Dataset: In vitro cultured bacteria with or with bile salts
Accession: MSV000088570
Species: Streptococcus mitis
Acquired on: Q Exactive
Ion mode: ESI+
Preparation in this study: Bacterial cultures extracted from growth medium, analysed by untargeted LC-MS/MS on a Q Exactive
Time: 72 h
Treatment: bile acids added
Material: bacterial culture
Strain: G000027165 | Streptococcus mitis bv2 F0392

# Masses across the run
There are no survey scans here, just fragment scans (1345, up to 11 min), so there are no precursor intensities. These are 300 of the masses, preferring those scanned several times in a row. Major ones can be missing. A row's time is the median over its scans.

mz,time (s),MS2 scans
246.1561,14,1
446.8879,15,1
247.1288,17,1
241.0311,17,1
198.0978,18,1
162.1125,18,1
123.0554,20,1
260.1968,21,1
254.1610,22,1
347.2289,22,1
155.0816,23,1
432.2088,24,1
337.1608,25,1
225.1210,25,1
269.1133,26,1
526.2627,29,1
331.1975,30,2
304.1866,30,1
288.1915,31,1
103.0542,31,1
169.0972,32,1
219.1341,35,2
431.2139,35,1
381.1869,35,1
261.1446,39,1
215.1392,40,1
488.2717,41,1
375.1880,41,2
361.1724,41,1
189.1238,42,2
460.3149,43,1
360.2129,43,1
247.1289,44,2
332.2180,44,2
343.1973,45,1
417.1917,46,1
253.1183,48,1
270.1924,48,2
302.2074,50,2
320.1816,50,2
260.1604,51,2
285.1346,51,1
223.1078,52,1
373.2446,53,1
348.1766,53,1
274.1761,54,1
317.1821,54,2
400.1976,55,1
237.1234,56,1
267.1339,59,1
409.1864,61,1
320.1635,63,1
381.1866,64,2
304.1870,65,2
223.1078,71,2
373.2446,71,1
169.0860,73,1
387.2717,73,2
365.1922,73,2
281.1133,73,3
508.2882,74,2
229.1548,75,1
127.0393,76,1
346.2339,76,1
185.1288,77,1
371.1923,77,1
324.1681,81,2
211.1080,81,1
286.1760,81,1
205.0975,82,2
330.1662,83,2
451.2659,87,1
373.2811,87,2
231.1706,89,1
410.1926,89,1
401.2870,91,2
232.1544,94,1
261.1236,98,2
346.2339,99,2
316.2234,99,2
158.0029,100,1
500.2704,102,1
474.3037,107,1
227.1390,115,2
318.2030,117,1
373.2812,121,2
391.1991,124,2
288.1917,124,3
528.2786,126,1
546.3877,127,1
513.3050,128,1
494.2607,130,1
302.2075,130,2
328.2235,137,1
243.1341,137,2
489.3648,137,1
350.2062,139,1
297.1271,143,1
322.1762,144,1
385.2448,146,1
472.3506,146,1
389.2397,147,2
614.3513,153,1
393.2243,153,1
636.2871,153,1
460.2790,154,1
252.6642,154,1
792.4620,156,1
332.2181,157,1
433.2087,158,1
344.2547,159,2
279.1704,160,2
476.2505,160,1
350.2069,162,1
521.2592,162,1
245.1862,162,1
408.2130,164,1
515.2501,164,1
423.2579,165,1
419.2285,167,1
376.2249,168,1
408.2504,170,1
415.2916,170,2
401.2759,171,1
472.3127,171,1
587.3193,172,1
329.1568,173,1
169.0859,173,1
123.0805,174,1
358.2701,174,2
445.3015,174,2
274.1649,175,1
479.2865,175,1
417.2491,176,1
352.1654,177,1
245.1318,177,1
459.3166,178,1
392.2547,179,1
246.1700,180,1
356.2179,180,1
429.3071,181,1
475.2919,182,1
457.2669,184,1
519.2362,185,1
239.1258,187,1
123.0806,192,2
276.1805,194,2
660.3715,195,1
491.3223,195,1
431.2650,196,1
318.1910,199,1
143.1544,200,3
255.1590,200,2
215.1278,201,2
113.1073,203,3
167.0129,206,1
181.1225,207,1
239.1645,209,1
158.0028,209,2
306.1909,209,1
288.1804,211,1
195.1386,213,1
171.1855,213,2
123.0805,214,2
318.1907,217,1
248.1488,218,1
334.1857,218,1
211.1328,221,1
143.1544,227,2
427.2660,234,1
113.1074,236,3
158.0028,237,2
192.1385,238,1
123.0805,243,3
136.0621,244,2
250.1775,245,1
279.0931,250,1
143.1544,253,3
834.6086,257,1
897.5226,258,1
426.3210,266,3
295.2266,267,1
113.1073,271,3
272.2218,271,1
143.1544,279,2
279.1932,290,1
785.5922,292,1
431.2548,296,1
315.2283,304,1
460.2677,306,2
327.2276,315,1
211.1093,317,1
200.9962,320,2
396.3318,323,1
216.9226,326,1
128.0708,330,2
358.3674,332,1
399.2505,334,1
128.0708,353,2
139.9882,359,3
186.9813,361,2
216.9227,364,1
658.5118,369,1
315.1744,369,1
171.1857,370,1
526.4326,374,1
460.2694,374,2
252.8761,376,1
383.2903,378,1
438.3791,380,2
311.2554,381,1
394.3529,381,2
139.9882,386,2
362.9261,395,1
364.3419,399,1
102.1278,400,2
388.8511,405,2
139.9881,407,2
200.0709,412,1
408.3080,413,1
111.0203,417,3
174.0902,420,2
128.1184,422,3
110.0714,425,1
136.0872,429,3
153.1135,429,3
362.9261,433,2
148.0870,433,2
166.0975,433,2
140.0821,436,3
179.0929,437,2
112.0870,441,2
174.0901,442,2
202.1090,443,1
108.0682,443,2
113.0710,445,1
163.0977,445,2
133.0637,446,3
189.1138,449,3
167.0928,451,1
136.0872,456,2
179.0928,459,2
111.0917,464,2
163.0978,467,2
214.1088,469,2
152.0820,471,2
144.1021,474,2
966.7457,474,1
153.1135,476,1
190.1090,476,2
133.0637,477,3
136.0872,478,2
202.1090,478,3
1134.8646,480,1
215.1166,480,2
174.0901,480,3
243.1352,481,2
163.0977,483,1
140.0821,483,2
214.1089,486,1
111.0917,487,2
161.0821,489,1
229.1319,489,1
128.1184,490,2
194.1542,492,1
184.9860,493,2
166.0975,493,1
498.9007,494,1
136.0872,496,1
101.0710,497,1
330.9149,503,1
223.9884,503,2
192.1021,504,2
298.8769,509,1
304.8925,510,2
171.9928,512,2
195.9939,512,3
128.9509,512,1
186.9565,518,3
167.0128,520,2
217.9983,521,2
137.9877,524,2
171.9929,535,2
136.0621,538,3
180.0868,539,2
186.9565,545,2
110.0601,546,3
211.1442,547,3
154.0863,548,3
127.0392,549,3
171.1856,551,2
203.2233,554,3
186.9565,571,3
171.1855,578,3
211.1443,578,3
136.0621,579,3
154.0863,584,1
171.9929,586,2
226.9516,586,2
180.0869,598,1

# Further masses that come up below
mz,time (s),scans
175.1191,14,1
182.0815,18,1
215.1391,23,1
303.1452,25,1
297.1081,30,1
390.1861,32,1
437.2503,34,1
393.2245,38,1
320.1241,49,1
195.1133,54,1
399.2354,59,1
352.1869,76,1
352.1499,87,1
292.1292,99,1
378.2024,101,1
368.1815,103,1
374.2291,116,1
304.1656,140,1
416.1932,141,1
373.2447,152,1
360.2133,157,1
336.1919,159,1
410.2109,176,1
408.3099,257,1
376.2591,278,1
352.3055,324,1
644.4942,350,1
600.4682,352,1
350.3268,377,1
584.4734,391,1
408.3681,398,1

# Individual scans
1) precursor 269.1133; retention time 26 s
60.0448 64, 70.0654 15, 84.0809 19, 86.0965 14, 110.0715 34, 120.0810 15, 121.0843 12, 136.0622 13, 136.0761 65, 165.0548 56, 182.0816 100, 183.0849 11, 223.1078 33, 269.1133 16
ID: C12H16N2O5, [M+H]+: Ser-Tyr or an isomer (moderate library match). NC(CO)C(=O)NC(Cc1ccc(O)cc1)C(=O)O. (Organic acids and derivatives > Carboxylic acids and derivatives).
Peak assignments:
- 60.0448 C2H6NO+
- 136.0761 C8H10NO+
- 165.0548 C9H9O3+
- 182.0816 C9H12NO3+ loss of C3H5NO2
- 223.1078 C11H15N2O3+ loss of CH2O2
- 269.1133 C12H17N2O5+ precursor

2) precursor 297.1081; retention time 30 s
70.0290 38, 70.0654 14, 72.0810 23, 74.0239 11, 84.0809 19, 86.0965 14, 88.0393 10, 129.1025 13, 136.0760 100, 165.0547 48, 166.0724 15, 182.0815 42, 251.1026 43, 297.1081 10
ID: [M+H]+ of C13H16N2O6; best candidate, uncertain: NC(CC(=O)NC(Cc1ccc(O)cc1)C(=O)O)C(=O)O. (p = 0.60).
Possible structures for C13H16N2O6 [M+H]+ (probability):
- NC(CC(=O)NC(Cc1ccc(O)cc1)C(=O)O)C(=O)O: 60%
- Aspartyltyrosine, NC(CC(=O)O)C(=O)NC(Cc1ccc(O)cc1)C(=O)O: 9%
- none of these: 31%
Peak assignments:
- 70.0290 C3H4NO+
- 70.0654 C4H8N+
- 72.0810 C4H10N+
- 74.0239 C2H4NO2+
- 84.0809 C5H10N+
- 86.0965 C5H12N+
- 88.0393 C3H6NO2+
- 129.1025 C6H13N2O+
- 136.0760 C8H10NO+
- 165.0547 C9H9O3+
- 182.0815 C9H12NO3+
- 251.1026 C12H15N2O4+ loss of CH2O2
- 297.1081 C13H17N2O6+ precursor

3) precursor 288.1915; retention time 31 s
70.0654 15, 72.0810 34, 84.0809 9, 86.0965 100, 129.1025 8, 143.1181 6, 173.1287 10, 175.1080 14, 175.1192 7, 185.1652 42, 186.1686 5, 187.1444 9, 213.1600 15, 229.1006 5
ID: Tentatively Ile-Val-Gly, CCC(C)C(N)C(=O)NC(C(=O)NCC(=O)O)C(C)C or a related isomer (C13H25N3O4, [M+H]+). (p = 0.50). Likely class: Polypeptides.
Possible structures for C13H25N3O4 [M+H]+ (probability):
- Ile-Val-Gly, CCC(C)C(N)C(=O)NC(C(=O)NCC(=O)O)C(C)C: 43%
- Val-Ile-Gly, CCC(C)C(NC(=O)C(N)C(C)C)C(=O)NCC(=O)O: 4%
- none of these: 53%
Peak assignments:
- 70.0654 C4H8N+
- 72.0810 C4H10N+
- 84.0809 C5H10N+
- 86.0965 C5H12N+
- 129.1025 C6H13N2O+
- 143.1181 C7H15N2O+
- 173.1287 C8H17N2O2+
- 175.1080 C7H15N2O3+
- 185.1652 C10H21N2O+
- 187.1444 C9H19N2O2+
- 213.1600 C11H21N2O2+ loss of C2H5NO2

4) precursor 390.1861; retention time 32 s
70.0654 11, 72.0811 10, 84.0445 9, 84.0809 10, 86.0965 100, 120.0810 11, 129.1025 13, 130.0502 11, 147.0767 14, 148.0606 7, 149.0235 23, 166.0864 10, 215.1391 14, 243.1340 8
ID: Tentatively Leu-Glu-Glu, CC(C)CC(N)C(=O)NC(CCC(=O)O)C(=O)NC(CCC(=O)O)C(=O)O or a related isomer (C16H27N3O8, [M+H]+). (p = 0.51).
Possible structures for C16H27N3O8 [M+H]+ (probability):
- Leu-Glu-Glu, CC(C)CC(N)C(=O)NC(CCC(=O)O)C(=O)NC(CCC(=O)O)C(=O)O: 10%
- Glu-Leu-Glu, CC(C)CC(NC(=O)C(N)CCC(=O)O)C(=O)NC(CCC(=O)O)C(=O)O: 3%
- Ile-Glu-Glu, CCC(C)C(N)C(=O)NC(CCC(=O)O)C(=O)NC(CCC(=O)O)C(=O)O: 3%
- none of these: 84%
Peak assignments:
- 70.0654 C4H8N+
- 72.0811 C4H10N+
- 84.0445 C4H6NO+
- 84.0809 C5H10N+
- 86.0965 C5H12N+
- 120.0810 C8H10N+
- 129.1025 C6H13N2O+
- 130.0502 C5H8NO3+
- 147.0767 C5H11N2O3+
- 148.0606 C5H10NO4+
- 149.0235 C8H5O3+
- 166.0864 C9H12NO2+
- 215.1391 C10H19N2O3+
- 243.1340 C11H19N2O4+

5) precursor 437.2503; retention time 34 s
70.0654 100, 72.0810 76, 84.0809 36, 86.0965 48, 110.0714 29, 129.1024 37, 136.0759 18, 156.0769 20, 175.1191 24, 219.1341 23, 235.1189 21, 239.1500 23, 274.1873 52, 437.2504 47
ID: Tentatively Val-Arg-Tyr, CC(C)C(N)C(=O)NC(CCCN=C(N)N)C(=O)NC(Cc1ccc(O)cc1)C(=O)O or a related isomer (C20H32N6O5, [M+H]+). (p = 0.51).
Possible structures for C20H32N6O5 [M+H]+ (probability):
- Val-Arg-Tyr, CC(C)C(N)C(=O)NC(CCCN=C(N)N)C(=O)NC(Cc1ccc(O)cc1)C(=O)O: 38%
- none of these: 62%
Peak assignments:
- 70.0654 C4H8N+
- 72.0810 C4H10N+
- 84.0809 C5H10N+
- 86.0965 C5H12N+
- 110.0714 C5H8N3+
- 129.1024 C6H13N2O+
- 136.0759 C8H10NO+
- 156.0769 C6H10N3O2+
- 175.1191 C6H15N4O2+
- 219.1341 C9H19N2O4+
- 235.1189 C11H15N4O2+
- 239.1500 C11H19N4O2+
- 274.1873 C11H24N5O3+
- 437.2504 C20H33N6O5+ precursor

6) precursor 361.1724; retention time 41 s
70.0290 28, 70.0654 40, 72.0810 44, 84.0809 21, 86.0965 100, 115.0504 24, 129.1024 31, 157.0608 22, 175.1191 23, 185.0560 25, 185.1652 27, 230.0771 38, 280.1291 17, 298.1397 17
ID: Tentatively Leu-Asn-Asp, CC(C)CC(N)C(=O)NC(CC(N)=O)C(=O)NC(CC(=O)O)C(=O)O or a related isomer (C14H24N4O7, [M+H]+). (p = 0.51).
Peak assignments:
- 70.0290 C3H4NO+
- 70.0654 C4H8N+
- 72.0810 C4H10N+
- 84.0809 C5H10N+
- 86.0965 C5H12N+
- 115.0504 C4H7N2O2+
- 129.1024 C6H13N2O+
- 157.0608 C6H9N2O3+
- 175.1191 C6H15N4O2+
- 185.0560 C7H9N2O4+
- 185.1652 C10H21N2O+
- 230.0771 C8H12N3O5+
- 280.1291 C13H18N3O4+
- 298.1397 C13H20N3O5+ loss of CH5NO2

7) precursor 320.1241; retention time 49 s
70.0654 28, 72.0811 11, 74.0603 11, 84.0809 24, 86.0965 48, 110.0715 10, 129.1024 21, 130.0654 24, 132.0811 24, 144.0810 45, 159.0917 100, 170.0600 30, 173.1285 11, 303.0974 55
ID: [M+H]+ of C15H17N3O5; probably Tryptophyl-Aspartate, NC(Cc1c[nH]c2ccccc12)C(=O)NC(CC(=O)O)C(=O)O or a near isomer. (p = 0.72). Likely class: Carboxylic acids and derivatives.
Peak assignments:
- 70.0654 C4H8N+
- 72.0811 C4H10N+
- 74.0603 C3H8NO+
- 84.0809 C5H10N+
- 86.0965 C5H12N+
- 110.0715 C5H8N3+
- 129.1024 C6H13N2O+
- 130.0654 C9H8N+
- 132.0811 C9H10N+
- 144.0810 C10H10N+
- 159.0917 C10H11N2+
- 170.0600 C11H8NO+
- 303.0974 C15H15N2O5+ loss of NH3

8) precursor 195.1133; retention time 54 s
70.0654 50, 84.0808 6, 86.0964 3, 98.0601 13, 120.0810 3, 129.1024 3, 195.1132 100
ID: Tentatively O=C1C2CCCN2C(=O)C2CCCN12 or a related isomer (C10H14N2O2, [M+H]+). (p = 0.63). Likely class: Carboxylic acids and derivatives.
Peak assignments:
- 70.0654 C4H8N+
- 84.0808 C5H10N+
- 86.0964 C5H12N+
- 98.0601 C5H8NO+ loss of C5H7NO
- 120.0810 C8H10N+ loss of C2H5NO2
- 129.1024 C6H13N2O+ loss of C4H2O
- 195.1132 C10H15N2O2+ precursor

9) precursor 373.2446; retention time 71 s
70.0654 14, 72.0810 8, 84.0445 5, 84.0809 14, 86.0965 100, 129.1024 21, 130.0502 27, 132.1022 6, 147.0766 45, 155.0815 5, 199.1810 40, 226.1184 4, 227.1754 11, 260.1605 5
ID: Tentatively Ile-Ile-Gln, CCC(C)C(N)C(=O)NC(C(=O)NC(CCC(N)=O)C(=O)O)C(C)CC or a related isomer (C17H32N4O5, [M+H]+). (p = 0.52). Likely class: Polypeptides.
Possible structures for C17H32N4O5 [M+H]+ (probability):
- Ile-Ile-Gln, CCC(C)C(N)C(=O)NC(C(=O)NC(CCC(N)=O)C(=O)O)C(C)CC: 12%
- Ile-Leu-Gln, CCC(C)C(N)C(=O)NC(CC(C)C)C(=O)NC(CCC(N)=O)C(=O)O: 4%
- Leu-Leu-Gln, CC(C)CC(N)C(=O)NC(CC(C)C)C(=O)NC(CCC(N)=O)C(=O)O: 3%
- none of these: 81%
Peak assignments:
- 70.0654 C4H8N+
- 72.0810 C4H10N+
- 84.0445 C4H6NO+
- 84.0809 C5H10N+
- 86.0965 C5H12N+
- 129.1024 C6H13N2O+
- 130.0502 C5H8NO3+
- 132.1022 C6H14NO2+
- 147.0766 C5H11N2O3+
- 155.0815 C7H11N2O2+
- 199.1810 C11H23N2O+
- 226.1184 C10H16N3O3+
- 227.1754 C12H23N2O2+
- 260.1605 C11H22N3O4+

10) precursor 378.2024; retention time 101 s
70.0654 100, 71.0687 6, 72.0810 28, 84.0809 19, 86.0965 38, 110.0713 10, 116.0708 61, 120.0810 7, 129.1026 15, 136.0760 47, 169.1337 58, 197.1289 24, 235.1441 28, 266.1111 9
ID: Tentatively Val-Tyr-Pro, CC(C)C(N)C(=O)NC(Cc1ccc(O)cc1)C(=O)N1CCCC1C(=O)O or a related isomer (C19H27N3O5, [M+H]+). (p = 0.52). Likely class: Carboxylic acids and derivatives.
Possible structures for C19H27N3O5 [M+H]+ (probability):
- Val-Tyr-Pro, CC(C)C(N)C(=O)NC(Cc1ccc(O)cc1)C(=O)N1CCCC1C(=O)O: 25%
- Tyr-Val-Pro, CC(C)C(NC(=O)C(N)Cc1ccc(O)cc1)C(=O)N1CCCC1C(=O)O: 21%
- none of these: 54%
Peak assignments:
- 70.0654 C4H8N+
- 72.0810 C4H10N+
- 84.0809 C5H10N+
- 86.0965 C5H12N+
- 110.0713 C5H8N3+
- 116.0708 C5H10NO2+
- 120.0810 C8H10N+
- 129.1026 C6H13N2O+
- 136.0760 C8H10NO+
- 169.1337 C9H17N2O+
- 197.1289 C10H17N2O2+
- 235.1441 C13H19N2O2+

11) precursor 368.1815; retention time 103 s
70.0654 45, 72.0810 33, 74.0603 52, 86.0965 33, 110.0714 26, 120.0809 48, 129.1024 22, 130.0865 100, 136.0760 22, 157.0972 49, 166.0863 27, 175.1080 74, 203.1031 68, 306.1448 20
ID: Tentatively Thr-Thr-Phe, CC(O)C(N)C(=O)NC(C(=O)NC(Cc1ccccc1)C(=O)O)C(C)O or a related isomer (C17H25N3O6, [M+H]+). (p = 0.68). Likely class: Polypeptides.
Peak assignments:
- 70.0654 C4H8N+
- 72.0810 C4H10N+
- 74.0603 C3H8NO+
- 86.0965 C5H12N+
- 110.0714 C5H8N3+
- 120.0809 C8H10N+
- 129.1024 C6H13N2O+
- 130.0865 C6H12NO2+
- 136.0760 C8H10NO+
- 157.0972 C7H13N2O2+
- 166.0863 C9H12NO2+
- 175.1080 C7H15N2O3+
- 203.1031 C8H15N2O4+
- 306.1448 C15H20N3O4+ loss of C2H6O2

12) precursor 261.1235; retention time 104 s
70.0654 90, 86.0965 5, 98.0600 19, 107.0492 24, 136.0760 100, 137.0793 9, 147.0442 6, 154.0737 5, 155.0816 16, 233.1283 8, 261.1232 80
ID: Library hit: cyclo(tyrosyl-prolyl); C14H16N2O3; [M+H]+; O=C1NC(Cc2ccc(O)cc2)C(=O)N2CCCC12. Class: Organic acids and derivatives > Carboxylic acids and derivatives.
Peak assignments:
- 70.0654 C4H8N+ pyrrolinium (proline/pyrrolidine immonium)
- 98.0600 C5H8NO+
- 107.0492 C7H7O+ hydroxybenzyl
- 136.0760 C8H10NO+ tyrosine immonium
- 147.0442 C9H7O2+
- 155.0816 C7H11N2O2+ (piece *C1NC(=O)C2CCCN2C1=O)
- 233.1283 C13H17N2O2+ loss of CO
- 261.1232 C14H17N2O3+ precursor

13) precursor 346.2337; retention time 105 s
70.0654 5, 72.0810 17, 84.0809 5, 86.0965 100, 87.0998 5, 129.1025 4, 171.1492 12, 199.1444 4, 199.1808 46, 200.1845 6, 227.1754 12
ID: Tentatively Leu-Leu-Thr, CC(C)CC(N)C(=O)NC(CC(C)C)C(=O)NC(C(=O)O)C(C)O or a related isomer (C16H31N3O5, [M+H]+). (p = 0.51). Likely class: Polypeptides.
Peak assignments:
- 70.0654 C4H8N+
- 72.0810 C4H10N+
- 84.0809 C5H10N+
- 86.0965 C5H12N+
- 129.1025 C6H13N2O+
- 171.1492 C9H19N2O+
- 199.1444 C10H19N2O2+
- 199.1808 C11H23N2O+
- 227.1754 C12H23N2O2+

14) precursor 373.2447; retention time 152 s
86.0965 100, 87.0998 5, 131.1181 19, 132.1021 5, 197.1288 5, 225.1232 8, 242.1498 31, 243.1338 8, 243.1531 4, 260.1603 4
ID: Tentatively Gln-Leu-Ile, CCC(C)C(NC(=O)C(CC(C)C)NC(=O)C(N)CCC(N)=O)C(=O)O or a related isomer (C17H32N4O5, [M+H]+). (p = 0.51).
Peak assignments:
- 86.0965 C5H12N+
- 131.1181 C6H15N2O+
- 132.1021 C6H14NO2+
- 197.1288 C10H17N2O2+
- 225.1232 C11H17N2O3+
- 242.1498 C11H20N3O3+
- 243.1338 C11H19N2O4+
- 260.1603 C11H22N3O4+

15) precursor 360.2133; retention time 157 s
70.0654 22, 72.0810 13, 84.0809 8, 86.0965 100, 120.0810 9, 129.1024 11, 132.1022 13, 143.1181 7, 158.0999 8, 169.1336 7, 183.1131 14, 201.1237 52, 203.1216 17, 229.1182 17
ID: Tentatively Leu-Asp-Ile, CCC(C)C(NC(=O)C(CC(=O)O)NC(=O)C(N)CC(C)C)C(=O)O or a related isomer (C16H29N3O6, [M+H]+). (p = 0.51).
Peak assignments:
- 70.0654 C4H8N+
- 72.0810 C4H10N+
- 84.0809 C5H10N+
- 86.0965 C5H12N+
- 120.0810 C8H10N+
- 129.1024 C6H13N2O+
- 132.1022 C6H14NO2+
- 143.1181 C7H15N2O+
- 169.1336 C9H17N2O+
- 183.1131 C9H15N2O2+
- 201.1237 C9H17N2O3+
- 229.1182 C10H17N2O4+

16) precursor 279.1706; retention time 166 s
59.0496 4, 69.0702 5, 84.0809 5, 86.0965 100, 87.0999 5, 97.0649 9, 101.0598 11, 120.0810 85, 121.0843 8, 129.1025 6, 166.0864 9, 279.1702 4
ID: Level 2: H-Leu-Phe-OH | C15H22N2O3 | [M+H]+ | CC(C)CC(N)C(=O)NC(Cc1ccccc1)C(=O)O Regioisomers cannot be ruled out by MS2. Compound class: Organic acids and derivatives > Carboxylic acids and derivatives.
Peak assignments:
- 69.0702 C5H9+
- 84.0809 C5H10N+
- 86.0965 C5H12N+
- 97.0649 C6H9O+
- 120.0810 C8H10N+
- 129.1025 C6H13N2O+
- 166.0864 C9H12NO2+
- 279.1702 C15H23N2O3+ precursor

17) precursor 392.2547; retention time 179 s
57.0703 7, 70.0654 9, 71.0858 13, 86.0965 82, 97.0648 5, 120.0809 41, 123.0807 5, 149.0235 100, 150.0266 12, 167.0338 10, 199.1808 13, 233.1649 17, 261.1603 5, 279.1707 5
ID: Tentatively Leu-Leu-Phe, CC(C)CC(N)C(=O)NC(CC(C)C)C(=O)NC(Cc1ccccc1)C(=O)O or a related isomer (C21H33N3O4, [M+H]+). (p = 0.52). Likely class: Polypeptides.
Possible structures for C21H33N3O4 [M+H]+ (probability):
- Leu-Leu-Phe, CC(C)CC(N)C(=O)NC(CC(C)C)C(=O)NC(Cc1ccccc1)C(=O)O: 23%
- Leu-Ile-Phe, CCC(C)C(NC(=O)C(N)CC(C)C)C(=O)NC(Cc1ccccc1)C(=O)O: 10%
- Ile-Leu-Phe, CCC(C)C(N)C(=O)NC(CC(C)C)C(=O)NC(Cc1ccccc1)C(=O)O: 6%
- Ile-Ile-Phe, CCC(C)C(N)C(=O)NC(C(=O)NC(Cc1ccccc1)C(=O)O)C(C)CC: 6%
- none of these: 55%
Peak assignments:
- 57.0703 C4H9+
- 70.0654 C4H8N+
- 71.0858 C5H11+
- 86.0965 C5H12N+
- 97.0648 C6H9O+
- 120.0809 C8H10N+
- 123.0807 C8H11O+
- 149.0235 C8H5O3+
- 167.0338 C8H7O4+
- 199.1808 C11H23N2O+
- 233.1649 C14H21N2O+
- 261.1603 C15H21N2O2+
- 279.1707 C15H23N2O3+

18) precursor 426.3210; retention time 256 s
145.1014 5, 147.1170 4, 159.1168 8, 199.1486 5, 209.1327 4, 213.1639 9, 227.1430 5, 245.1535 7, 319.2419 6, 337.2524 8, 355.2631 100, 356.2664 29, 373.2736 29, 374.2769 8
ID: Neutral formula C24H40O5 ([M+NH4]+); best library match cholic acid, SMILES CC(CCC(=O)O)C1CCC2C3C(O)CC4CC(O)CCC4(C)C3CC(O)C12C. Belongs to Lipids and lipid-like molecules / Steroids and steroid derivatives.
Peak assignments:
- 145.1014 C11H13+
- 147.1170 C11H15+
- 159.1168 C12H15+
- 199.1486 C15H19+
- 209.1327 C16H17+
- 213.1639 C16H21+
- 227.1430 C16H19O+
- 337.2524 C24H33O+
- 355.2631 C24H35O2+
- 373.2736 C24H37O3+ loss of 2 H2O + NH3

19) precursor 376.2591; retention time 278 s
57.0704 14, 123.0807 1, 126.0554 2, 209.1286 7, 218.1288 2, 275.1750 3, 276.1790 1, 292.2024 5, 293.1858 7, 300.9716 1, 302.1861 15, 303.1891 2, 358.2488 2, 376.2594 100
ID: Likely CC(C)(C)C(=O)Nc1cc(NC(=O)C(C)(C)C)cc(NC(=O)C(C)(C)C)c1 (C21H33N3O3, [M+H]+). (p = 0.74).
Possible structures for C21H33N3O3 [M+H]+ (probability):
- CC(C)(C)C(=O)Nc1cc(NC(=O)C(C)(C)C)cc(NC(=O)C(C)(C)C)c1: 74%
- none of these: 26%
Peak assignments:
- 57.0704 C4H9+ (piece *C(C)(C)C)
- 123.0807 C8H11O+
- 126.0554 C6H8NO2+
- 209.1286 C11H17N2O2+
- 218.1288 C12H16N3O+
- 275.1750 C16H23N2O2+ (piece *c1cc(NC(=O)C(C)(C)C)cc(NC(=O)C(C)(C)C)c1)
- 292.2024 C16H26N3O2+ (piece *Nc1cc(NC(=O)C(C)(C)C)cc(NC(=O)C(C)(C)C)c1)
- 293.1858 C16H25N2O3+ loss of C5H9N
- 302.1861 C17H24N3O2+ loss of C4H10O
- 358.2488 C21H32N3O2+ loss of H2O
- 376.2594 C21H34N3O3+ precursor

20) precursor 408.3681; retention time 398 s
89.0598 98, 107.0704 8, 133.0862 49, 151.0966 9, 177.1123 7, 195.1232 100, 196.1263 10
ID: Tentatively 2-[2-[2-(2-tetradecoxyethoxy)ethoxy]ethoxy]ethanol, CCCCCCCCCCCCCCOCCOCCOCCOCCO or a related isomer (C22H46O5, [M+NH4]+). (p = 0.64). Likely class: Organooxygen compounds.
Peak assignments:
- 107.0704 C4H11O3+
- 151.0966 C6H15O4+
- 195.1232 C8H19O5+

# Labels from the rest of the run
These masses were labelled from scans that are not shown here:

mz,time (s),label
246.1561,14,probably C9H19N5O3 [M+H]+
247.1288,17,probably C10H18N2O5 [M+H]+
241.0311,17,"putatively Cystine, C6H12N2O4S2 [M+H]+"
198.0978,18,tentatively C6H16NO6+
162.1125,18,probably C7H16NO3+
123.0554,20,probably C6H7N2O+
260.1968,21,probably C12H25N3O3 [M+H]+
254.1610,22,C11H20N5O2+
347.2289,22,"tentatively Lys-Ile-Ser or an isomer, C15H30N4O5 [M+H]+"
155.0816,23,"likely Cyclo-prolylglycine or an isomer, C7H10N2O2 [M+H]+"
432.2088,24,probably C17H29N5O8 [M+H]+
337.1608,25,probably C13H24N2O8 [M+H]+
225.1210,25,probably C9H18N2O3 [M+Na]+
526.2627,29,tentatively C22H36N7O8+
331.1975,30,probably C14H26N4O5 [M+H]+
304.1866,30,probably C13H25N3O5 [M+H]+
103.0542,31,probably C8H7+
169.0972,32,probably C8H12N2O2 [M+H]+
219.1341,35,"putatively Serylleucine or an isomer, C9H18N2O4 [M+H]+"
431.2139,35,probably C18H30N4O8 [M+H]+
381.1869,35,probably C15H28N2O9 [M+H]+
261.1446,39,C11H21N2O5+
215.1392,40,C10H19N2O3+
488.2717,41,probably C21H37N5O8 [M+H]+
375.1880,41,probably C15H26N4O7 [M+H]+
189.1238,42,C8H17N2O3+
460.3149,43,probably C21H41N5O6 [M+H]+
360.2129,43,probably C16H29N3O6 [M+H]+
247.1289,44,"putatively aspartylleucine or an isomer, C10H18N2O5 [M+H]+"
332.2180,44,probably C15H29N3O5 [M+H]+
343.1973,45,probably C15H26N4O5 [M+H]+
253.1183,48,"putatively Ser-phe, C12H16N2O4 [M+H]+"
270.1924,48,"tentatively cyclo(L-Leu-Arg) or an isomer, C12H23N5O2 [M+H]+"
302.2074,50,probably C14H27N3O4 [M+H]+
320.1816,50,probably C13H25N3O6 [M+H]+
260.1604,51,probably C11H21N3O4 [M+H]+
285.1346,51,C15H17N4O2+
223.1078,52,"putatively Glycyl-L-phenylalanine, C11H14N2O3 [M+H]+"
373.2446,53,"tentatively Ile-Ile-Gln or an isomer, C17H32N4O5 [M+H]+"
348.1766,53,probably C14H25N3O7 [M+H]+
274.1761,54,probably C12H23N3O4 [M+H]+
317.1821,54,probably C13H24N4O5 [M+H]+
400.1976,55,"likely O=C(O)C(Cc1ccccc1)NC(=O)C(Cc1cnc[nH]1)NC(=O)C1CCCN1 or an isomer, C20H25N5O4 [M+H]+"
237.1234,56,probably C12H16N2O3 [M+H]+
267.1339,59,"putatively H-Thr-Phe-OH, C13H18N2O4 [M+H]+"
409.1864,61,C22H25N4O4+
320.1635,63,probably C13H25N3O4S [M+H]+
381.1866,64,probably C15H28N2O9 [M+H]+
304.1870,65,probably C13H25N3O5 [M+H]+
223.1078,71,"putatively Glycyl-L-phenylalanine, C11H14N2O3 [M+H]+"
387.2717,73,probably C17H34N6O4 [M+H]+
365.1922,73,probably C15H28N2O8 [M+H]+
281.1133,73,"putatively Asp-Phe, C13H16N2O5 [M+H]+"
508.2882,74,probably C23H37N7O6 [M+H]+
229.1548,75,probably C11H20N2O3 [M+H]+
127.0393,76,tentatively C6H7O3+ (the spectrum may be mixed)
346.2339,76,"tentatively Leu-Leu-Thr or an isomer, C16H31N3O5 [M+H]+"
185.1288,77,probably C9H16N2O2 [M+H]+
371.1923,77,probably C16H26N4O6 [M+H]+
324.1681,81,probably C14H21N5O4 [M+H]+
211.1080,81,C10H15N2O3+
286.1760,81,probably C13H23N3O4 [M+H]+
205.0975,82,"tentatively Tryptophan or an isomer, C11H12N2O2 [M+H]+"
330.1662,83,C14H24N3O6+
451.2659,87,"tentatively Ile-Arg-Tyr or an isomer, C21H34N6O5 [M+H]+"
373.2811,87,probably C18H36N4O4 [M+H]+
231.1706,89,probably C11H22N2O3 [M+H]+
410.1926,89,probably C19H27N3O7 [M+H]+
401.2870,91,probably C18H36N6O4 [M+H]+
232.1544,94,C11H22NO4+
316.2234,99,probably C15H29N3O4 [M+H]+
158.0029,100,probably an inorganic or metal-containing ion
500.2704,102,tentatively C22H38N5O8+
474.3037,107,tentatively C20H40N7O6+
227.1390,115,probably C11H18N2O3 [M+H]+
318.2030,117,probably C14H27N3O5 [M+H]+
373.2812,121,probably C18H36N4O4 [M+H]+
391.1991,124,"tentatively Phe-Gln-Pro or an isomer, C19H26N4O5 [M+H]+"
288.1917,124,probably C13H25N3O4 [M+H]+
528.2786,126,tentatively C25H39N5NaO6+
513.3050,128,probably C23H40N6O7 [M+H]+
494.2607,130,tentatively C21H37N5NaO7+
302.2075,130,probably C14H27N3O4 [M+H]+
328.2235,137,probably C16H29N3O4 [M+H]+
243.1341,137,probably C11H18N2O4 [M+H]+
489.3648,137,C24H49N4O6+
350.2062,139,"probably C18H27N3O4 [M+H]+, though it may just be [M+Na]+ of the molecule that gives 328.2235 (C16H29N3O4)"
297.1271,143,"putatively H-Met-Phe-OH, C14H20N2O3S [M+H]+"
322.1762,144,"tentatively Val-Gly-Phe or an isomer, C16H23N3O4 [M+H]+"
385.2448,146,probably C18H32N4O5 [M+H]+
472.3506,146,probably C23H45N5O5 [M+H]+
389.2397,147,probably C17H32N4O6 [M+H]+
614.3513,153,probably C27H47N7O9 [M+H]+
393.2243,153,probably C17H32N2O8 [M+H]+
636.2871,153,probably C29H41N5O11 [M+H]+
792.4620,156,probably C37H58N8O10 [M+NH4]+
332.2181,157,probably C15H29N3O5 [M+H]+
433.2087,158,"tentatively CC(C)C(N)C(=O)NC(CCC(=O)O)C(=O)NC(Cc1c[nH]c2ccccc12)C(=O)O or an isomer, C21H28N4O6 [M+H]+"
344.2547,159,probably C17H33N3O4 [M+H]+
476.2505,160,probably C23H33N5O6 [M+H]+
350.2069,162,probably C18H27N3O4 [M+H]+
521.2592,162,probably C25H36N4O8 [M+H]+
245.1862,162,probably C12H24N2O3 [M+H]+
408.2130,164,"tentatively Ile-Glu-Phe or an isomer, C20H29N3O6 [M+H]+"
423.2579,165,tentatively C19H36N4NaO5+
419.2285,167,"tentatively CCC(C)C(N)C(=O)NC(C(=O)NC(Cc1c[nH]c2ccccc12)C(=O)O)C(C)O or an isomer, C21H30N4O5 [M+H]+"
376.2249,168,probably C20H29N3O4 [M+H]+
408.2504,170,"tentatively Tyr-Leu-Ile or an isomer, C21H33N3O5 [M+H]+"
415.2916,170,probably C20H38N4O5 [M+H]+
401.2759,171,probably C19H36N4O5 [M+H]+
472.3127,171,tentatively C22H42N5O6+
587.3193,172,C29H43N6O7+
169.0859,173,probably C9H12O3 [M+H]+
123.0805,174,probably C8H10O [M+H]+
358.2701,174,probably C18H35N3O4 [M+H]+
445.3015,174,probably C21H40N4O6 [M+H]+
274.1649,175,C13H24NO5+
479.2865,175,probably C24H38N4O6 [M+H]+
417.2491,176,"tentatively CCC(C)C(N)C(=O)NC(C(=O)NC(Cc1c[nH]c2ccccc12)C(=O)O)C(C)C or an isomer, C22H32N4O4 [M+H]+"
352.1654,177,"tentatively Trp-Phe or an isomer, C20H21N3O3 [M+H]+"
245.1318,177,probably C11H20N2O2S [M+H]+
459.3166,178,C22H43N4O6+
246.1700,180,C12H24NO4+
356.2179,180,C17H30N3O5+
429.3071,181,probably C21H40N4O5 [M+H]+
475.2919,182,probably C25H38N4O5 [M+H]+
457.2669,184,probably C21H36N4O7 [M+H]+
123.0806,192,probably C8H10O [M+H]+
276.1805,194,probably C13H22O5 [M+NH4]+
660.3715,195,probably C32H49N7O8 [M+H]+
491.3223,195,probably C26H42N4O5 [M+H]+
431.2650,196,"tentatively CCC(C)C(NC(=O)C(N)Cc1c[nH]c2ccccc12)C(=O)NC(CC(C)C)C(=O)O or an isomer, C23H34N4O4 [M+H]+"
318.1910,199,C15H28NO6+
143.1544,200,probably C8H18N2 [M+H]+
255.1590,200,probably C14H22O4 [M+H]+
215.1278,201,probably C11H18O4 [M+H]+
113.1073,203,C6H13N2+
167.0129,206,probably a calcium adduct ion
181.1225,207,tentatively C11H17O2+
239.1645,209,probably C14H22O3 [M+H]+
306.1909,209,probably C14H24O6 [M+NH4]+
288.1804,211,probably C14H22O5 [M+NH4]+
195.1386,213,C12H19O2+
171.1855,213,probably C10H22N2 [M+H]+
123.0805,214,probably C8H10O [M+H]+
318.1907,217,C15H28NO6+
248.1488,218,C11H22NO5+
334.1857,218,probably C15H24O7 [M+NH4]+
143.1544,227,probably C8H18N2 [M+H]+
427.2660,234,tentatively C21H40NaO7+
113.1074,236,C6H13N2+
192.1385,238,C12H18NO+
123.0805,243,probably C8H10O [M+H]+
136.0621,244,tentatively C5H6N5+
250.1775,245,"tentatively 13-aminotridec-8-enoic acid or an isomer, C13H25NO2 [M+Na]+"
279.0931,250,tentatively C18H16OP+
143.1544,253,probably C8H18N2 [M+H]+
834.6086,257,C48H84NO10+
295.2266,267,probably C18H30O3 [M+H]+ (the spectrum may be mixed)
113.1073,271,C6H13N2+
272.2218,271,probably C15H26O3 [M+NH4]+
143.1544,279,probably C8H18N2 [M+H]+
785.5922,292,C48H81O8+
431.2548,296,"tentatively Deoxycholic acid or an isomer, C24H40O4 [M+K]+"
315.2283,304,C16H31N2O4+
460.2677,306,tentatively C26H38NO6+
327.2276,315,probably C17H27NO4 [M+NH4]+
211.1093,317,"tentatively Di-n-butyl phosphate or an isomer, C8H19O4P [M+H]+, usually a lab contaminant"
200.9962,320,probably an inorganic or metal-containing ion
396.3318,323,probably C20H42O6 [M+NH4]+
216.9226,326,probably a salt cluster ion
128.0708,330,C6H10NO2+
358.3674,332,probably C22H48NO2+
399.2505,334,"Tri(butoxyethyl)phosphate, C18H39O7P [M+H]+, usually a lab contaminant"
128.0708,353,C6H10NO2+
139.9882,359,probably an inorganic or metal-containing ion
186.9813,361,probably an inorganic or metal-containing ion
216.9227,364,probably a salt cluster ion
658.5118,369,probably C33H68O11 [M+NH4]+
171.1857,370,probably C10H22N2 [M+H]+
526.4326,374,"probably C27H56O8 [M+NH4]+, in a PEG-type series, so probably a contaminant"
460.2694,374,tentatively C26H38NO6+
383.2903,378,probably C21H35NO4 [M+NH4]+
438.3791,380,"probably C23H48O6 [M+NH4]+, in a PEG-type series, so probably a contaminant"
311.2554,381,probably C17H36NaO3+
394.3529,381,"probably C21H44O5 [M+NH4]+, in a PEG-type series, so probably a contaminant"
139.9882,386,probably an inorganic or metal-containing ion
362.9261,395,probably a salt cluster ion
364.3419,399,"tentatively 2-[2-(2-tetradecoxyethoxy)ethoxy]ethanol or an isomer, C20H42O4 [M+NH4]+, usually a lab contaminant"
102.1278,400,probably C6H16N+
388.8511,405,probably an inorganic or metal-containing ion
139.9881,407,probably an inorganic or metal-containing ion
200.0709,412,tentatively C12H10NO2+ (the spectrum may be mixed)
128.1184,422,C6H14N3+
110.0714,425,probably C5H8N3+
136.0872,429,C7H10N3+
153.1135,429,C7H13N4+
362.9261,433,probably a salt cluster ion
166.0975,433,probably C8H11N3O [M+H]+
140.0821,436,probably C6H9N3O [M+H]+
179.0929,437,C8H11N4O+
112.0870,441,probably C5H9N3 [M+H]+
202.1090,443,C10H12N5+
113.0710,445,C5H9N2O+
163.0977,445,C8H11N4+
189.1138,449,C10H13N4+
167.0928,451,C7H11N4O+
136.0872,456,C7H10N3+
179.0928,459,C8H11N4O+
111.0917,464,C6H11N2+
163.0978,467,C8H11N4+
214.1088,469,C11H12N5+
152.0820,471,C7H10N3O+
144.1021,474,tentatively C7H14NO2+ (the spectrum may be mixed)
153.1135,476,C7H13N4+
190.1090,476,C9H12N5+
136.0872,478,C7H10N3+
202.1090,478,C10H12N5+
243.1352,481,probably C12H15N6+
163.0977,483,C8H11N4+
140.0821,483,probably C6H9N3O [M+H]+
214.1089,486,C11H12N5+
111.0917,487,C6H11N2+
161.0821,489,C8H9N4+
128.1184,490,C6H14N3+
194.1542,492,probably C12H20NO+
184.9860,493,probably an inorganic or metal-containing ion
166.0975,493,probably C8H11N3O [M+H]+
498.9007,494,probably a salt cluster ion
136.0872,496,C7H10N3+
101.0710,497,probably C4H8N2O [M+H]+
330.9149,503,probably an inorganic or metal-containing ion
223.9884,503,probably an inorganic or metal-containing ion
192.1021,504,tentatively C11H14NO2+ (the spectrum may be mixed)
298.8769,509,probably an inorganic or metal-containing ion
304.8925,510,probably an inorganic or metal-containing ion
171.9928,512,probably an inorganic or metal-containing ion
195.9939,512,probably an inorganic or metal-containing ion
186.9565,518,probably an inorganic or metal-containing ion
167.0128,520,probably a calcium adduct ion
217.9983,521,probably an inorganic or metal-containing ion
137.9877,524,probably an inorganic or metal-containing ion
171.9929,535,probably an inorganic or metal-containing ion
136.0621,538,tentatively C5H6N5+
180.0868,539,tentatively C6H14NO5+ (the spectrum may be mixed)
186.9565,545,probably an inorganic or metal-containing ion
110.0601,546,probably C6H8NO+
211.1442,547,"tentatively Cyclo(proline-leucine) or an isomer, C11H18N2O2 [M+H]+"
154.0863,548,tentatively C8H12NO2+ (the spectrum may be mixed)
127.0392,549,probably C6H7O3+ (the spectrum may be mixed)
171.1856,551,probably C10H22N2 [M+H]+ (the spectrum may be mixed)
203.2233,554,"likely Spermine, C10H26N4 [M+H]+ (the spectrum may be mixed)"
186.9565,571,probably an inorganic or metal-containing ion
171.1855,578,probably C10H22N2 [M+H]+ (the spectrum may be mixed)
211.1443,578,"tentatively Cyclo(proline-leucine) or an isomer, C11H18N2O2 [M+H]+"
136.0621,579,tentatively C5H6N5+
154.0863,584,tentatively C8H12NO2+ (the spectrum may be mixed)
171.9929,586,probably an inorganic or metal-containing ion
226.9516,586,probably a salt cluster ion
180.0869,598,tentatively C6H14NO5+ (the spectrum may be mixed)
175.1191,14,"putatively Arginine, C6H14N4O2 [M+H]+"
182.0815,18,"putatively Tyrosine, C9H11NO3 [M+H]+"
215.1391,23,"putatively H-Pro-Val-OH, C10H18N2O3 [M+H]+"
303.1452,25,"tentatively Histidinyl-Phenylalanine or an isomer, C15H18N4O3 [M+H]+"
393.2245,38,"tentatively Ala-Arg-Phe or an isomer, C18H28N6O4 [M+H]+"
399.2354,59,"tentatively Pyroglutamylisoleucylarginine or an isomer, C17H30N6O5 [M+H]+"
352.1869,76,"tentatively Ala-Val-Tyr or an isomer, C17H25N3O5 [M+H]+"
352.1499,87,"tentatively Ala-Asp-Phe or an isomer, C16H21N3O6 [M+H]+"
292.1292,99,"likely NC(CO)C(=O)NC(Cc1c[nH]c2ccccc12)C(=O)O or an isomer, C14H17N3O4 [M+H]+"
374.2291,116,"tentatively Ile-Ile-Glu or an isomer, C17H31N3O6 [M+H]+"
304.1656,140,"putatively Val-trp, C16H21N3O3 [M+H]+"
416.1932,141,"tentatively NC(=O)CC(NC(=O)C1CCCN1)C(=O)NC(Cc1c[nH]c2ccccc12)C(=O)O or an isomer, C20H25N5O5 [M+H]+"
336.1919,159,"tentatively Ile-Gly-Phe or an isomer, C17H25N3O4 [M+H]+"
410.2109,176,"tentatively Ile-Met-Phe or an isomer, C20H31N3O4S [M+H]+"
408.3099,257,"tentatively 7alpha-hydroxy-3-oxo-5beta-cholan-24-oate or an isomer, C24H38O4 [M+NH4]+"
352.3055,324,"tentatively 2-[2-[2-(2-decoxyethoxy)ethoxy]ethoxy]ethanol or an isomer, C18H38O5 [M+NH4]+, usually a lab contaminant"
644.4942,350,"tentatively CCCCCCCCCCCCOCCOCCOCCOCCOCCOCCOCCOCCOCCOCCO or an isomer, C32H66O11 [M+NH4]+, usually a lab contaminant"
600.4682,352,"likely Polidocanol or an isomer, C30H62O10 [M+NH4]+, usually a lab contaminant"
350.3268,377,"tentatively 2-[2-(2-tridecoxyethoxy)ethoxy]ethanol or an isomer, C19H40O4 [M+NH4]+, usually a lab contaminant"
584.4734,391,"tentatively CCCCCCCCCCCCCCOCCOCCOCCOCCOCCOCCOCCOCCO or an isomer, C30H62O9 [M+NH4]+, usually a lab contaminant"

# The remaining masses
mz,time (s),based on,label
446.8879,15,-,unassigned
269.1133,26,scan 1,"tentatively Ser-Tyr or an isomer, C12H16N2O5 [M+H]+"
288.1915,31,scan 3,"tentatively Ile-Val-Gly or an isomer, C13H25N3O4 [M+H]+"
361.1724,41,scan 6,"tentatively Leu-Asn-Asp or an isomer, C14H24N4O7 [M+H]+"
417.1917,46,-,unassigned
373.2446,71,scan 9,"tentatively Ile-Ile-Gln or an isomer, C17H32N4O5 [M+H]+"
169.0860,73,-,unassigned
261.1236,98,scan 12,"putatively cyclo(tyrosyl-prolyl), C14H16N2O3 [M+H]+"
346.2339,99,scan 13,"tentatively Leu-Leu-Thr or an isomer, C16H31N3O5 [M+H]+"
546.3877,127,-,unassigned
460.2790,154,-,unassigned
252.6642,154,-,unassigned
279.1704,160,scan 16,"putatively H-Leu-Phe-OH or an isomer, C15H22N2O3 [M+H]+"
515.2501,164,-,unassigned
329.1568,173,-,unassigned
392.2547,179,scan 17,"tentatively Leu-Leu-Phe or an isomer, C21H33N3O4 [M+H]+"
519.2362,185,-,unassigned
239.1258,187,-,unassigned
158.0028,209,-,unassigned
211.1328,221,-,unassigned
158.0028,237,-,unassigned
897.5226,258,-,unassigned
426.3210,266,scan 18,"putatively cholic acid, C24H40O5 [M+NH4]+"
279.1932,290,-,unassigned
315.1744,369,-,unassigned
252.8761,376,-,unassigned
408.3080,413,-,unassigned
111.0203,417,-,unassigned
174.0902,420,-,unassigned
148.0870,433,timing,probably [M+H-H2O]+ of the molecule that gives 166.0975 (C8H11N3O)
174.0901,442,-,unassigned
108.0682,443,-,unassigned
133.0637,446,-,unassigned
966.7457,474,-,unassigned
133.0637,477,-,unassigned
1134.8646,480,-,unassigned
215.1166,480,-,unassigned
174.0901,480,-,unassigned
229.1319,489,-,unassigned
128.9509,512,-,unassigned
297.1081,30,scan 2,"tentatively NC(CC(=O)NC(Cc1ccc(O)cc1)C(=O)O)C(=O)O, C13H16N2O6 [M+H]+"
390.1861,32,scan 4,"tentatively Leu-Glu-Glu or an isomer, C16H27N3O8 [M+H]+"
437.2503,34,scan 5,"tentatively Val-Arg-Tyr or an isomer, C20H32N6O5 [M+H]+"
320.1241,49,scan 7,"likely Tryptophyl-Aspartate or an isomer, C15H17N3O5 [M+H]+"
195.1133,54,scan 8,"tentatively O=C1C2CCCN2C(=O)C2CCCN12 or an isomer, C10H14N2O2 [M+H]+"
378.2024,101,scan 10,"tentatively Val-Tyr-Pro or an isomer, C19H27N3O5 [M+H]+"
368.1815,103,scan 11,"tentatively Thr-Thr-Phe or an isomer, C17H25N3O6 [M+H]+"
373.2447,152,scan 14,"tentatively Gln-Leu-Ile or an isomer, C17H32N4O5 [M+H]+"
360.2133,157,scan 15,"tentatively Leu-Asp-Ile or an isomer, C16H29N3O6 [M+H]+"
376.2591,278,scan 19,"likely CC(C)(C)C(=O)Nc1cc(NC(=O)C(C)(C)C)cc(NC(=O)C(C)(C)C)c1, C21H33N3O3 [M+H]+, usually a lab contaminant"
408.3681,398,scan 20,"tentatively 2-[2-[2-(2-tetradecoxyethoxy)ethoxy]ethoxy]ethanol or an isomer, C22H46O5 [M+NH4]+, usually a lab contaminant"

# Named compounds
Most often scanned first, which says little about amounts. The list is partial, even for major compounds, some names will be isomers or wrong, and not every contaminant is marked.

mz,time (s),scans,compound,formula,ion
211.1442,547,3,tentatively Cyclo(proline-leucine) or an isomer,C11H18N2O2,[M+H]+
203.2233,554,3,likely Spermine (the spectrum may be mixed),C10H26N4,[M+H]+
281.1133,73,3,putatively Asp-Phe,C13H16N2O5,[M+H]+
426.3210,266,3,putatively cholic acid,C24H40O5,[M+NH4]+
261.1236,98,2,putatively cyclo(tyrosyl-prolyl),C14H16N2O3,[M+H]+
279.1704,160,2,putatively H-Leu-Phe-OH or an isomer,C15H22N2O3,[M+H]+
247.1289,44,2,putatively aspartylleucine or an isomer,C10H18N2O5,[M+H]+
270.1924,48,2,tentatively cyclo(L-Leu-Arg) or an isomer,C12H23N5O2,[M+H]+
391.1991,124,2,tentatively Phe-Gln-Pro or an isomer,C19H26N4O5,[M+H]+
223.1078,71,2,putatively Glycyl-L-phenylalanine,C11H14N2O3,[M+H]+
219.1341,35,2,putatively Serylleucine or an isomer,C9H18N2O4,[M+H]+
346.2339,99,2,tentatively Leu-Leu-Thr or an isomer,C16H31N3O5,[M+H]+
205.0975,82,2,tentatively Tryptophan or an isomer,C11H12N2O2,[M+H]+
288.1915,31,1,tentatively Ile-Val-Gly or an isomer,C13H25N3O4,[M+H]+
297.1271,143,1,putatively H-Met-Phe-OH,C14H20N2O3S,[M+H]+
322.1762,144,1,tentatively Val-Gly-Phe or an isomer,C16H23N3O4,[M+H]+
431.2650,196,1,tentatively CCC(C)C(NC(=O)C(N)Cc1c[nH]c2ccccc12)C(=O)NC(CC(C)C)C(=O)O or an isomer,C23H34N4O4,[M+H]+
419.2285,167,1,tentatively CCC(C)C(N)C(=O)NC(C(=O)NC(Cc1c[nH]c2ccccc12)C(=O)O)C(C)O or an isomer,C21H30N4O5,[M+H]+
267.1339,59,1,putatively H-Thr-Phe-OH,C13H18N2O4,[M+H]+
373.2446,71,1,tentatively Ile-Ile-Gln or an isomer,C17H32N4O5,[M+H]+
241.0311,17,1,putatively Cystine,C6H12N2O4S2,[M+H]+
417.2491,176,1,tentatively CCC(C)C(N)C(=O)NC(C(=O)NC(Cc1c[nH]c2ccccc12)C(=O)O)C(C)C or an isomer,C22H32N4O4,[M+H]+
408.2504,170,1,tentatively Tyr-Leu-Ile or an isomer,C21H33N3O5,[M+H]+
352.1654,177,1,tentatively Trp-Phe or an isomer,C20H21N3O3,[M+H]+
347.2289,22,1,tentatively Lys-Ile-Ser or an isomer,C15H30N4O5,[M+H]+
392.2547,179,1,tentatively Leu-Leu-Phe or an isomer,C21H33N3O4,[M+H]+
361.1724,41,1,tentatively Leu-Asn-Asp or an isomer,C14H24N4O7,[M+H]+
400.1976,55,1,likely O=C(O)C(Cc1ccccc1)NC(=O)C(Cc1cnc[nH]1)NC(=O)C1CCCN1 or an isomer,C20H25N5O4,[M+H]+
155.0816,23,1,likely Cyclo-prolylglycine or an isomer,C7H10N2O2,[M+H]+
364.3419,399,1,"tentatively 2-[2-(2-tetradecoxyethoxy)ethoxy]ethanol or an isomer, usually a lab contaminant",C20H42O4,[M+NH4]+
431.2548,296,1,tentatively Deoxycholic acid or an isomer,C24H40O4,[M+K]+
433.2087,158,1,tentatively CC(C)C(N)C(=O)NC(CCC(=O)O)C(=O)NC(Cc1c[nH]c2ccccc12)C(=O)O or an isomer,C21H28N4O6,[M+H]+
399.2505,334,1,"Tri(butoxyethyl)phosphate, usually a lab contaminant",C18H39O7P,[M+H]+
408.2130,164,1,tentatively Ile-Glu-Phe or an isomer,C20H29N3O6,[M+H]+
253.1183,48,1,putatively Ser-phe,C12H16N2O4,[M+H]+
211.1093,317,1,"tentatively Di-n-butyl phosphate or an isomer, usually a lab contaminant",C8H19O4P,[M+H]+
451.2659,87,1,tentatively Ile-Arg-Tyr or an isomer,C21H34N6O5,[M+H]+
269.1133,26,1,tentatively Ser-Tyr or an isomer,C12H16N2O5,[M+H]+
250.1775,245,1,tentatively 13-aminotridec-8-enoic acid or an isomer,C13H25NO2,[M+Na]+
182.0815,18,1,putatively Tyrosine,C9H11NO3,[M+H]+
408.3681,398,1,"tentatively 2-[2-[2-(2-tetradecoxyethoxy)ethoxy]ethoxy]ethanol or an isomer, usually a lab contaminant",C22H46O5,[M+NH4]+
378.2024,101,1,tentatively Val-Tyr-Pro or an isomer,C19H27N3O5,[M+H]+
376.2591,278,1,"likely CC(C)(C)C(=O)Nc1cc(NC(=O)C(C)(C)C)cc(NC(=O)C(C)(C)C)c1, usually a lab contaminant",C21H33N3O3,[M+H]+
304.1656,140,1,putatively Val-trp,C16H21N3O3,[M+H]+
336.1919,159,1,tentatively Ile-Gly-Phe or an isomer,C17H25N3O4,[M+H]+
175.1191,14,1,putatively Arginine,C6H14N4O2,[M+H]+
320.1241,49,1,likely Tryptophyl-Aspartate or an isomer,C15H17N3O5,[M+H]+
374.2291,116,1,tentatively Ile-Ile-Glu or an isomer,C17H31N3O6,[M+H]+
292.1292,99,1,likely NC(CO)C(=O)NC(Cc1c[nH]c2ccccc12)C(=O)O or an isomer,C14H17N3O4,[M+H]+
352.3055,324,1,"tentatively 2-[2-[2-(2-decoxyethoxy)ethoxy]ethoxy]ethanol or an isomer, usually a lab contaminant",C18H38O5,[M+NH4]+
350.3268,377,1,"tentatively 2-[2-(2-tridecoxyethoxy)ethoxy]ethanol or an isomer, usually a lab contaminant",C19H40O4,[M+NH4]+
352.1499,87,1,tentatively Ala-Asp-Phe or an isomer,C16H21N3O6,[M+H]+
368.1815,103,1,tentatively Thr-Thr-Phe or an isomer,C17H25N3O6,[M+H]+
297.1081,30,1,tentatively NC(CC(=O)NC(Cc1ccc(O)cc1)C(=O)O)C(=O)O,C13H16N2O6,[M+H]+
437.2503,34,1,tentatively Val-Arg-Tyr or an isomer,C20H32N6O5,[M+H]+
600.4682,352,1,"likely Polidocanol or an isomer, usually a lab contaminant",C30H62O10,[M+NH4]+
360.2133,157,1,tentatively Leu-Asp-Ile or an isomer,C16H29N3O6,[M+H]+
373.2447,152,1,tentatively Gln-Leu-Ile or an isomer,C17H32N4O5,[M+H]+
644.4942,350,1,"tentatively CCCCCCCCCCCCOCCOCCOCCOCCOCCOCCOCCOCCOCCOCCO or an isomer, usually a lab contaminant",C32H66O11,[M+NH4]+
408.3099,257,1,tentatively 7alpha-hydroxy-3-oxo-5beta-cholan-24-oate or an isomer,C24H38O4,[M+NH4]+
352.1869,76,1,tentatively Ala-Val-Tyr or an isomer,C17H25N3O5,[M+H]+
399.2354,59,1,tentatively Pyroglutamylisoleucylarginine or an isomer,C17H30N6O5,[M+H]+
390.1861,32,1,tentatively Leu-Glu-Glu or an isomer,C16H27N3O8,[M+H]+
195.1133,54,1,tentatively O=C1C2CCCN2C(=O)C2CCCN12 or an isomer,C10H14N2O2,[M+H]+
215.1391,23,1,putatively H-Pro-Val-OH,C10H18N2O3,[M+H]+
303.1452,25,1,tentatively Histidinyl-Phenylalanine or an isomer,C15H18N4O3,[M+H]+
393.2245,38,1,tentatively Ala-Arg-Phe or an isomer,C18H28N6O4,[M+H]+
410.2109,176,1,tentatively Ile-Met-Phe or an isomer,C20H31N3O4S,[M+H]+
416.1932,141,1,tentatively NC(=O)CC(NC(=O)C1CCCN1)C(=O)NC(Cc1c[nH]c2ccccc12)C(=O)O or an isomer,C20H25N5O5,[M+H]+
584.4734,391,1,"tentatively CCCCCCCCCCCCCCOCCOCCOCCOCCOCCOCCOCCOCCO or an isomer, usually a lab contaminant",C30H62O9,[M+NH4]+